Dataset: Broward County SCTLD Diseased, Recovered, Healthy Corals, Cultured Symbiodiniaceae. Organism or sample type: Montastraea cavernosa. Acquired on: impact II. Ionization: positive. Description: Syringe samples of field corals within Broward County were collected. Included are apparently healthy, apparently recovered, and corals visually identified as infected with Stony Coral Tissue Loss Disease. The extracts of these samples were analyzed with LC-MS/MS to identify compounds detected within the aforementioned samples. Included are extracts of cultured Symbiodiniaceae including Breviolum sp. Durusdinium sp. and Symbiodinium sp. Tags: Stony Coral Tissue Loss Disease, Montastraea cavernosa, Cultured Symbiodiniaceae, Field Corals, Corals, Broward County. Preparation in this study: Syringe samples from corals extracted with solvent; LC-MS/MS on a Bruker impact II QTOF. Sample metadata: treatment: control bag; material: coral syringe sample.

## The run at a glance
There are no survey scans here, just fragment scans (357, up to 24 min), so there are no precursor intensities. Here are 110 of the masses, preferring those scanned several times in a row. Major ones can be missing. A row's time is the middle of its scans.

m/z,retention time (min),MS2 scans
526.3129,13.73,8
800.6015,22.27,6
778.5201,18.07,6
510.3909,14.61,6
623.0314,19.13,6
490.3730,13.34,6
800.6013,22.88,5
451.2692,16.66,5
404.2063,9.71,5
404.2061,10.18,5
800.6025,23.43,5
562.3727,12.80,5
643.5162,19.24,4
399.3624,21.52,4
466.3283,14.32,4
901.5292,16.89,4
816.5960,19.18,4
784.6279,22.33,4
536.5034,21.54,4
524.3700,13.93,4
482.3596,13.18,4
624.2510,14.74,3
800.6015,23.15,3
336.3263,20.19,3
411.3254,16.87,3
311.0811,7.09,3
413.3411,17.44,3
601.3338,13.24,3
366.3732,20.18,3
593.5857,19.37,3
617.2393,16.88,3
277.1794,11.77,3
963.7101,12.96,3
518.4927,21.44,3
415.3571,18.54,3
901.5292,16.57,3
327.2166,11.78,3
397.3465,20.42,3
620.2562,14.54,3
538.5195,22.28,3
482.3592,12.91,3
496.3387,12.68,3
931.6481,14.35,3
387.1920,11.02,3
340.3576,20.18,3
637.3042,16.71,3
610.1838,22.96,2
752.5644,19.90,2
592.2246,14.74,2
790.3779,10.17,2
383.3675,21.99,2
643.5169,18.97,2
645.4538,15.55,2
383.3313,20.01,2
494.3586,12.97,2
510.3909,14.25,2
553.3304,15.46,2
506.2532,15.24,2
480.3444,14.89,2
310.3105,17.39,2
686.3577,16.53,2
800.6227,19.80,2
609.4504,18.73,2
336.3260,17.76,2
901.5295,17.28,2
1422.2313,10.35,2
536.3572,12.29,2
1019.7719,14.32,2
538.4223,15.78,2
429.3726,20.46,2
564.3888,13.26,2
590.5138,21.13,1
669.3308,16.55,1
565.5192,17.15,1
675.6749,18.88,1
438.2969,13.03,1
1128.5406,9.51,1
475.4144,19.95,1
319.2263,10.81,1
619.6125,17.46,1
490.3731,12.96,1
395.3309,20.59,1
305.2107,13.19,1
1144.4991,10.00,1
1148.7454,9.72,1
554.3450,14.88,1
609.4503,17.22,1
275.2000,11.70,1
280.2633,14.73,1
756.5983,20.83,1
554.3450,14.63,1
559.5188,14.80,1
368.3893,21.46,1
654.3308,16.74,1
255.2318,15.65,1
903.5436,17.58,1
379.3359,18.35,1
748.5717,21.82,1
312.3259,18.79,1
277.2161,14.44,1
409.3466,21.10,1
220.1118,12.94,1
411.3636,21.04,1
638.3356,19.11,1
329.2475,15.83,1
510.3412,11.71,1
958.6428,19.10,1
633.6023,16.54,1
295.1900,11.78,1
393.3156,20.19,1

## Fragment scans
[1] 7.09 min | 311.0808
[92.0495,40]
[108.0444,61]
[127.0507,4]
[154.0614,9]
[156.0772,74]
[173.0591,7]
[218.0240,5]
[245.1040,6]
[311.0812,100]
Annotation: [M+H]+, C12H14N4O4S, n1c(OC)cc(NS(=O)(=O)c2ccc(N)cc2)nc1OC, Sulfadimethoxine [level 2] Regioisomers cannot be ruled out by MS2.
Peak assignments:
311.0812 C12H15N4O4S+ precursor
245.1040 C12H13N4O2+ (H2O2S lost)
218.0240 C6H8N3O4S+ (piece *S(=O)(=O)Nc1cc(OC)nc(OC)n1)
156.0772 C6H10N3O2+ (piece *Nc1cc(OC)nc(OC)n1)
154.0614 C6H8N3O2+ (piece *Nc1cc(OC)nc(OC)n1)
127.0507 C5H7N2O2+
108.0444 C6H6NO+
92.0495 C6H6N+ (piece *c1ccc(N)cc1)

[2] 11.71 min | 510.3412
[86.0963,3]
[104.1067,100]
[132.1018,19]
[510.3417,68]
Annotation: Likely LDGCC 18:4, CCC=CCC=CCC=CCC=CCCCCC(=O)OCC(O)COC(OCC[N+](C)(C)C)C(=O)[O-] or a close isomer (C28H47NO7, [M+H]+).
Peak assignments:
510.3417 C28H48NO7+ precursor
132.1018 C6H14NO2+
104.1067 C5H14NO+

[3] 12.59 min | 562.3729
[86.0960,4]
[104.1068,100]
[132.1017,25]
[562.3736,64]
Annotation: Tentatively LDGCC 22:6, CCC=CCC=CCC=CCC=CCC=CCC=CCCC(=O)OCC(O)COC(OCC[N+](C)(C)C)C(=O)[O-] or a related isomer (C32H51NO7, [M+H]+).
Peak assignments:
562.3736 C32H52NO7+ precursor
132.1017 C6H14NO2+
104.1068 C5H14NO+
86.0960 C5H12N+

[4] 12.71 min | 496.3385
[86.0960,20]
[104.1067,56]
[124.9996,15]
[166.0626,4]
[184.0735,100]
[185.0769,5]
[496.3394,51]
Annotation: LPC 16:0, C24H50NO7P, [M+H]+; lysophosphatidylcholine by its class-specific fragments. Branching and the place of the chain on the backbone are not determined.
Peak assignments:
496.3394 C24H51NO7P+ precursor
184.0735 C5H15NO4P+
166.0626 C5H13NO3P+
124.9996 C2H6O4P+
104.1067 C5H14NO+
86.0960 C5H12N+

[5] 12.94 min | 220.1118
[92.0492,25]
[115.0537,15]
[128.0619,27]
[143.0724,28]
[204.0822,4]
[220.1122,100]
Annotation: Tentatively N-Phenyl-1-naphthylamine, c1ccc(Nc2cccc3ccccc23)cc1 (C16H13N, [M+H]+).
Peak assignments:
220.1122 C16H14N+ precursor
143.0724 C10H9N+•
128.0619 C10H8+•
115.0537 C9H7+
92.0492 C6H6N+
Possible structures for C16H13N [M+H]+ (probability):
N-Phenyl-1-naphthylamine, c1ccc(Nc2cccc3ccccc23)cc1: 69%
N-Phenyl-2-naphthylamine, c1ccc(Nc2ccc3ccccc3c2)cc1: 11%
not listed: 20%

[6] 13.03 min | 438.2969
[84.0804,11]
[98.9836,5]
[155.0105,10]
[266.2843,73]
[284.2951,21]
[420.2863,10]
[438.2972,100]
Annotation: Lipid LPE O-16:1 (C21H44NO6P, [M+H]+), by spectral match. Double-bond position and branching are not determined.
Peak assignments:
438.2972 C21H45NO6P+ precursor
420.2863 C21H43NO5P+ (H2O lost)
284.2951 C18H38NO+
266.2843 C18H36N+
155.0105 C3H8O5P+
98.9836 H4O4P+
84.0804 C5H10N+

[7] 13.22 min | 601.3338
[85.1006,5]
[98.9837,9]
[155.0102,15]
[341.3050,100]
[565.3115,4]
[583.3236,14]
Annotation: Probably LPI 18:0, C27H53O12P, as [M+H]+.
Peak assignments:
583.3236 C27H52O11P+ (H2O lost)
341.3050 C21H41O3+
155.0102 C3H8O5P+
98.9837 H4O4P+
85.1006 C6H13+

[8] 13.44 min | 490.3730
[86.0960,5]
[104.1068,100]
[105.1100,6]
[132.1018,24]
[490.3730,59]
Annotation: Likely LDGCC 16:0, CCCCCCCCCCCCCCCC(=O)OCC(O)COC(OCC[N+](C)(C)C)C(=O)[O-] or a close isomer (C26H51NO7, [M+H]+).
Peak assignments:
490.3730 C26H52NO7+ precursor
132.1018 C6H14NO2+
104.1068 C5H14NO+
86.0960 C5H12N+

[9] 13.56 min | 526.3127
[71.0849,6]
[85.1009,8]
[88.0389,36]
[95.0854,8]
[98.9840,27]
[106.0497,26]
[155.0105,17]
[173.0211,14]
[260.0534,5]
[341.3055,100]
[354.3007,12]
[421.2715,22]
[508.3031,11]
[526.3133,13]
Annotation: [M+H]+ of C24H48NO9P. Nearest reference: LPS 18:0; the fit is partial. The spectrum gives chain length, not branching or attachment site.
Peak assignments:
526.3133 C24H49NO9P+ precursor
421.2715 C21H42O6P+
354.3007 C21H40NO3+
341.3055 C21H41O3+
173.0211 C3H10O6P+
155.0105 C3H8O5P+
106.0497 C3H8NO3+
98.9840 H4O4P+
95.0854 C7H11+

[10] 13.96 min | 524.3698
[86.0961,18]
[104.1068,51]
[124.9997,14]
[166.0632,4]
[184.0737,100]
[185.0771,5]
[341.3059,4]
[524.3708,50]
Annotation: Fragments are those of a lysophosphatidylcholine. Mass fits LPC 18:0, C26H54NO7P, as [M+H]+. Branching and the place of the chain on the backbone are not determined.
Peak assignments:
524.3708 C26H55NO7P+ precursor
184.0737 C5H15NO4P+
124.9997 C2H6O4P+
104.1068 C5H14NO+
86.0961 C5H12N+

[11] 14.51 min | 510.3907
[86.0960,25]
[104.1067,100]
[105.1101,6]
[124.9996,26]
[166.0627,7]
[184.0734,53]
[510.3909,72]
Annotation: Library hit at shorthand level: LPC O-18:0 | C26H56NO6P | [M+H]+. Branching and the place of the chain on the backbone are not determined.
Peak assignments:
510.3909 C26H57NO6P+ precursor
184.0734 C5H15NO4P+
166.0627 C5H13NO3P+
124.9996 C2H6O4P+
104.1067 C5H14NO+
86.0960 C5H12N+

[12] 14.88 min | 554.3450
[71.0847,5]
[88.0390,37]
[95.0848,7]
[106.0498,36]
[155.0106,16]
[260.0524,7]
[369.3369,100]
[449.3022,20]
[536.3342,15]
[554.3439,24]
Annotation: [M+H]+ of LPS 20:0, C26H52NO9P.
Peak assignments:
554.3439 C26H53NO9P+ precursor
536.3342 C26H51NO8P+ (H2O lost)
449.3022 C23H46O6P+
369.3369 C23H45O3+
260.0524 C6H15NO8P+
155.0106 C3H8O5P+
106.0498 C3H8NO3+
95.0848 C7H11+
88.0390 C3H6NO2+
71.0847 C5H11+

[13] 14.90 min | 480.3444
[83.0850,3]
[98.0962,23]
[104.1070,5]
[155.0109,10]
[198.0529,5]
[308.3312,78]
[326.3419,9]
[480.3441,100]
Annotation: [M+H]+ of LPE O-19:1, C24H50NO6P.
Peak assignments:
480.3441 C24H51NO6P+ precursor
326.3419 C21H44NO+
308.3312 C21H42N+
198.0529 C5H13NO5P+
155.0109 C3H8O5P+
104.1070 C5H14NO+
98.0962 C6H12N+

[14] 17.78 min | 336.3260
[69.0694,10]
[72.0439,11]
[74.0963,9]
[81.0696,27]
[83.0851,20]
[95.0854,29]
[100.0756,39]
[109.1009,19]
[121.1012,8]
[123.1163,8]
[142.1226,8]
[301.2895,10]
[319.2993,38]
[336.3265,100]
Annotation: A weak lead: FA 22:2 amide, C22H41NO, [M+H]+.
Peak assignments:
336.3265 C22H42NO+ precursor
319.2993 C22H39O+ (NH3 lost)
301.2895 C22H37+ (H2O + NH3 lost)
142.1226 C8H16NO+
123.1163 C9H15+
121.1012 C9H13+
109.1009 C8H13+
100.0756 C5H10NO+
95.0854 C7H11+
83.0851 C6H11+
81.0696 C6H9+
74.0963 C4H12N+
72.0439 C3H6NO+
69.0694 C5H9+

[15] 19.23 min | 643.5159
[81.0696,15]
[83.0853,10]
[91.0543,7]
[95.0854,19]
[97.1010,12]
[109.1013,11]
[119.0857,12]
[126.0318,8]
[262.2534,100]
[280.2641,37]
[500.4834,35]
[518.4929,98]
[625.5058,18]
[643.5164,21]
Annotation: Tentatively CCCCCCCCCC=CCCC=CC(O)C(COP(=O)(O)CCN)NC(=O)CCCCCCCCCCCCCCC or a related isomer (C36H71N2O5P, [M+H]+).
Peak assignments:
643.5164 C36H72N2O5P+ precursor
625.5058 C36H70N2O4P+ (H2O lost)
518.4929 C34H64NO2+
500.4834 C34H62NO+
280.2641 C18H34NO+
262.2534 C18H32N+
126.0318 C2H9NO3P+
119.0857 C9H11+
109.1013 C8H13+
97.1010 C7H13+
95.0854 C7H11+
91.0543 C7H7+
83.0853 C6H11+
81.0696 C6H9+

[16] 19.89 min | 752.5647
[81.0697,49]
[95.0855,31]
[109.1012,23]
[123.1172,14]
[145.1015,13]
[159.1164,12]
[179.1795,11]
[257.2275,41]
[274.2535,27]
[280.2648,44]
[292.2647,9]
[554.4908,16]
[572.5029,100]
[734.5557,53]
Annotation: Probably HexCer 37:4;O3, C43H77NO9, as [M+H]+. A better scan would help confirm this.
Peak assignments:
734.5557 C43H76NO8+ (H2O lost)
572.5029 C37H66NO3+
554.4908 C37H64NO2+
292.2647 C19H34NO+
280.2648 C18H34NO+
274.2535 C19H32N+
257.2275 C19H29+
179.1795 C13H23+
159.1164 C12H15+
145.1015 C11H13+
123.1172 C9H15+
109.1012 C8H13+
95.0855 C7H11+
81.0697 C6H9+

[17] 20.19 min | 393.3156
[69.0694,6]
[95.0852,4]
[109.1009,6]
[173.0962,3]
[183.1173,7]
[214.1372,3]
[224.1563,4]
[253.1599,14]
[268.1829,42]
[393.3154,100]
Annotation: Tentatively Ergosta-4,6,8(14),22-tetraen-3-one, CC(C)C(C)C=CC(C)C1CCC2=C3C=CC4=CC(=O)CCC4(C)C3CCC21C (C28H40O, [M+H]+).
Peak assignments:
393.3154 C28H41O+ precursor
268.1829 C19H24O+•
183.1173 C14H15+
173.0962 C12H13O+
109.1009 C8H13+
95.0852 C7H11+
69.0694 C5H9+
Possible structures for C28H40O [M+H]+ (probability):
Ergosta-4,6,8(14),22-tetraen-3-one, CC(C)C(C)C=CC(C)C1CCC2=C3C=CC4=CC(=O)CCC4(C)C3CCC21C: 61%
not listed: 39%

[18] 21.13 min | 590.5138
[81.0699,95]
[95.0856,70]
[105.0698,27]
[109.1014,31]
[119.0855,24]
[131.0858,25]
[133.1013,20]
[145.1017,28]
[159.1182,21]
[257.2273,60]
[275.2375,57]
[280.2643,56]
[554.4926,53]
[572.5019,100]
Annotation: A weak lead: Cer 37:4;O3, C37H67NO4, [M+H]+.
Peak assignments:
572.5019 C37H66NO3+ (H2O lost)
554.4926 C37H64NO2+ (2 H2O lost)
280.2643 C18H34NO+
275.2375 C19H31O+
257.2273 C19H29+
145.1017 C11H13+
133.1013 C10H13+
131.0858 C10H11+
119.0855 C9H11+
109.1014 C8H13+
105.0698 C8H9+
95.0856 C7H11+
81.0699 C6H9+

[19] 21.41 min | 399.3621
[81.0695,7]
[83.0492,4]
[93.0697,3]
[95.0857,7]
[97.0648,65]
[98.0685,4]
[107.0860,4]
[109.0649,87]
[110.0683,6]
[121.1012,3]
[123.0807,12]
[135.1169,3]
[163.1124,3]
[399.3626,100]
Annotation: Tentatively campest-4-en-3-one, CC(C)C(C)CCC(C)C1CCC2C3CCC4=CC(=O)CCC4(C)C3CCC12C (C28H46O, [M+H]+).
Peak assignments:
399.3626 C28H47O+ precursor
123.0807 C8H11O+
109.0649 C7H9O+
107.0860 C8H11+
97.0648 C6H9O+
95.0857 C7H11+
83.0492 C5H7O+
81.0695 C6H9+
Possible structures for C28H46O [M+H]+ (probability):
campest-4-en-3-one, CC(C)C(C)CCC(C)C1CCC2C3CCC4=CC(=O)CCC4(C)C3CCC12C: 69%
CCC(C)CCCC(C)C1CCC2C3CCC4=CC(=O)CCC4(C)C3CCC12C: 3%
not listed: 28%

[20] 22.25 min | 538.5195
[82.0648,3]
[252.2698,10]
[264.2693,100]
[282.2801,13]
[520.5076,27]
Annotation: Cer 18:1;O2/16:0, C34H67NO3, [M+H]+; ceramide by its class-specific fragments.
Peak assignments:
520.5076 C34H66NO2+ (H2O lost)
282.2801 C18H36NO+
264.2693 C18H34N+
252.2698 C17H34N+

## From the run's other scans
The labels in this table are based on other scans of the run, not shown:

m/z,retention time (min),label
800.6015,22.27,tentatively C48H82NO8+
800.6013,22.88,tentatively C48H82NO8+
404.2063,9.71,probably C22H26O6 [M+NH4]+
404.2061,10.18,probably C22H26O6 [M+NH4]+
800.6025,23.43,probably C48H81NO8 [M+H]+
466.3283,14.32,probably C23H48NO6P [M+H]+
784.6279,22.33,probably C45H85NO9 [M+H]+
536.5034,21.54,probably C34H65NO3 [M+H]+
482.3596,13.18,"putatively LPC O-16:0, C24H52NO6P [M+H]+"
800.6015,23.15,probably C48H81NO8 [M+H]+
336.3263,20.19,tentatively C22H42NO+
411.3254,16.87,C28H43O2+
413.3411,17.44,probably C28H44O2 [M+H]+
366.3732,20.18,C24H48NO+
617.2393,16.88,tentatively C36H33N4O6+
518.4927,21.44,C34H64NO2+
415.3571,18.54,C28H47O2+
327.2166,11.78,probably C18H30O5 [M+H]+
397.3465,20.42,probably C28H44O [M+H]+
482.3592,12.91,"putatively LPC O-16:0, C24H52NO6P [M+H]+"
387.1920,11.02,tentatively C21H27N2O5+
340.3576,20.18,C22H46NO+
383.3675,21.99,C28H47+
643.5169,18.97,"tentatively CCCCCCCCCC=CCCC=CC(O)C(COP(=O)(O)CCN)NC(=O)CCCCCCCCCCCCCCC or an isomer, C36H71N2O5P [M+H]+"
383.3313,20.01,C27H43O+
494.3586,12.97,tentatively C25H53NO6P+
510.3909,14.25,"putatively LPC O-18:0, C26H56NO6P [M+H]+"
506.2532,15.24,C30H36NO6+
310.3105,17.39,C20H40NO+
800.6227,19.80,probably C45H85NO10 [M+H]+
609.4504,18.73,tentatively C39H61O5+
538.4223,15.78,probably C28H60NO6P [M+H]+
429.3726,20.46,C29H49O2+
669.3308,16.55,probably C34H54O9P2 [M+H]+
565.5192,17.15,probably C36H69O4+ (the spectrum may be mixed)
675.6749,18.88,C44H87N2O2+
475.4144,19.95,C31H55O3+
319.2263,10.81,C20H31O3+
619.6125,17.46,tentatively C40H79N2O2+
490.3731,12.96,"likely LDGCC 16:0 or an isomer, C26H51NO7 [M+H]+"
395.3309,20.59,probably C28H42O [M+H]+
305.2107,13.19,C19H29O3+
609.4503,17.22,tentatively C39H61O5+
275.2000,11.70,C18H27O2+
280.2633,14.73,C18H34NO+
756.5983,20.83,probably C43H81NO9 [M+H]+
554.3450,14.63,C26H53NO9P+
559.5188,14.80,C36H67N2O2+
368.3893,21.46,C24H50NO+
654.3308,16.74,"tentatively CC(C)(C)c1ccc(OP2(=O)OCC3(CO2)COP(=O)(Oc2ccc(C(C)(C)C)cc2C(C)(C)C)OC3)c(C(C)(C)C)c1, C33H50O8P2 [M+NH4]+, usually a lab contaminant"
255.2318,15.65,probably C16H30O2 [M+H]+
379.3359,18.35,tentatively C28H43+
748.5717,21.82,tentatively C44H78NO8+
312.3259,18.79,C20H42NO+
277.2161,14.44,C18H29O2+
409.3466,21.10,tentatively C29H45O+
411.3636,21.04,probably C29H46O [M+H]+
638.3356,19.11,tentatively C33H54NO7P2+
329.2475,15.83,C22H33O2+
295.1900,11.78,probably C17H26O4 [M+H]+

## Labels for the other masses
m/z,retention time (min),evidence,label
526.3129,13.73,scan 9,"tentatively LPS 18:0 or an isomer, C24H48NO9P [M+H]+"
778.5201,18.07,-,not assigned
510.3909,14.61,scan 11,"putatively LPC O-18:0, C26H56NO6P [M+H]+"
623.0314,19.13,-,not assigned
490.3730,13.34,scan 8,"likely LDGCC 16:0 or an isomer, C26H51NO7 [M+H]+"
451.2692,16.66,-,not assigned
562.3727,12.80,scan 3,"tentatively LDGCC 22:6 or an isomer, C32H51NO7 [M+H]+"
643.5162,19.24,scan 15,"tentatively CCCCCCCCCC=CCCC=CC(O)C(COP(=O)(O)CCN)NC(=O)CCCCCCCCCCCCCCC or an isomer, C36H71N2O5P [M+H]+"
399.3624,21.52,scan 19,"tentatively campest-4-en-3-one, C28H46O [M+H]+"
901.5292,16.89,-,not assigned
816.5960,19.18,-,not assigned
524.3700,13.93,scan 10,"LPC 18:0, C26H54NO7P [M+H]+"
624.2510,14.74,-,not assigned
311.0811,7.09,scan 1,"putatively Sulfadimethoxine, C12H14N4O4S [M+H]+, often an added standard"
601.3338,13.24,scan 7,"likely LPI 18:0, C27H53O12P [M+H]+"
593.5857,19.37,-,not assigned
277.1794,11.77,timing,probably [M+H-H2O]+ of the molecule that gives 295.1900 (C17H26O4)
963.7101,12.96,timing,probably [2M+H]+ of the molecule that gives 482.3592 (putatively LPC O-16:0)
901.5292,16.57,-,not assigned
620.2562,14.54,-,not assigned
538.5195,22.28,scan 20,"Cer 18:1;O2/16:0, C34H67NO3 [M+H]+"
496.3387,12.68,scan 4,"LPC 16:0, C24H50NO7P [M+H]+"
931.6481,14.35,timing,probably [2M+H]+ of the molecule that gives 466.3283 (C23H48NO6P)
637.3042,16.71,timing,"probably [M+H]+ of the molecule that gives 654.3308 (C33H50O8P2), usually a lab contaminant"
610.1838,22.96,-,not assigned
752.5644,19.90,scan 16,"likely HexCer 37:4;O3, C43H77NO9 [M+H]+"
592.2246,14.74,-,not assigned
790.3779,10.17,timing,probably [2M+NH4]+ of the molecule that gives 404.2061 (C22H26O6)
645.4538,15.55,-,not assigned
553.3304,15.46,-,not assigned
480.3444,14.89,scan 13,"LPE O-19:1, C24H50NO6P [M+H]+"
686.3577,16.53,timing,probably [M+NH4]+ of the molecule that gives 669.3308 (C34H54O9P2)
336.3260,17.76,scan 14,"tentatively FA 22:2 amide, C22H41NO [M+H]+, usually a lab contaminant"
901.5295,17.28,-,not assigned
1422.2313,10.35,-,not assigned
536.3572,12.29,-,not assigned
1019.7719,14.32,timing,probably [2M+H]+ of the molecule that gives 510.3909 (putatively LPC O-18:0)
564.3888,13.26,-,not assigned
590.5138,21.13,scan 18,"tentatively Cer 37:4;O3, C37H67NO4 [M+H]+"
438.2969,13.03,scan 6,"putatively LPE O-16:1, C21H44NO6P [M+H]+"
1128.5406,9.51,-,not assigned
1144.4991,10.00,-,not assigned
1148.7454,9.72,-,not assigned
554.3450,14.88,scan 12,"LPS 20:0, C26H52NO9P [M+H]+"
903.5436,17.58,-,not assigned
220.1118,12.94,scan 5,"tentatively N-Phenyl-1-naphthylamine, C16H13N [M+H]+, usually a lab contaminant"
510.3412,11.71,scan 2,"likely LDGCC 18:4 or an isomer, C28H47NO7 [M+H]+"
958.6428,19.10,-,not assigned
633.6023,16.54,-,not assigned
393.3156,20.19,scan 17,"tentatively Ergosta-4,6,8(14),22-tetraen-3-one, C28H40O [M+H]+"

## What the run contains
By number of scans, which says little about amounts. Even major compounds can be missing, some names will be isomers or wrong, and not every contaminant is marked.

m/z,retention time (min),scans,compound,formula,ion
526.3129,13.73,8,tentatively LPS 18:0 or an isomer,C24H48NO9P,[M+H]+
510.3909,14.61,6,putatively LPC O-18:0,C26H56NO6P,[M+H]+
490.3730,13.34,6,likely LDGCC 16:0 or an isomer,C26H51NO7,[M+H]+
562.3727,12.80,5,tentatively LDGCC 22:6 or an isomer,C32H51NO7,[M+H]+
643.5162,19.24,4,tentatively CCCCCCCCCC=CCCC=CC(O)C(COP(=O)(O)CCN)NC(=O)CCCCCCCCCCCCCCC or an isomer,C36H71N2O5P,[M+H]+
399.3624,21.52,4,tentatively campest-4-en-3-one,C28H46O,[M+H]+
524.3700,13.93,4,LPC 18:0,C26H54NO7P,[M+H]+
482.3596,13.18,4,putatively LPC O-16:0,C24H52NO6P,[M+H]+
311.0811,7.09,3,"putatively Sulfadimethoxine, often an added standard",C12H14N4O4S,[M+H]+
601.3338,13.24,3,likely LPI 18:0,C27H53O12P,[M+H]+
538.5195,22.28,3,Cer 18:1;O2/16:0,C34H67NO3,[M+H]+
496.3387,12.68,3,LPC 16:0,C24H50NO7P,[M+H]+
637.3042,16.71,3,"tentatively CC(C)(C)c1ccc(OP2(=O)OCC3(CO2)COP(=O)(Oc2ccc(C(C)(C)C)cc2C(C)(C)C)OC3)c(C(C)(C)C)c1, usually a lab contaminant",C33H50O8P2,probably [M+H]+
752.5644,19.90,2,likely HexCer 37:4;O3,C43H77NO9,[M+H]+
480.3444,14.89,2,LPE O-19:1,C24H50NO6P,[M+H]+
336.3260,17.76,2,"tentatively FA 22:2 amide, usually a lab contaminant",C22H41NO,[M+H]+
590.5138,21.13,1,tentatively Cer 37:4;O3,C37H67NO4,[M+H]+
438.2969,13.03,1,putatively LPE O-16:1,C21H44NO6P,[M+H]+
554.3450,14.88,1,LPS 20:0,C26H52NO9P,[M+H]+
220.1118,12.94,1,"tentatively N-Phenyl-1-naphthylamine, usually a lab contaminant",C16H13N,[M+H]+
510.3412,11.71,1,likely LDGCC 18:4 or an isomer,C28H47NO7,[M+H]+
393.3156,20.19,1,"tentatively Ergosta-4,6,8(14),22-tetraen-3-one",C28H40O,[M+H]+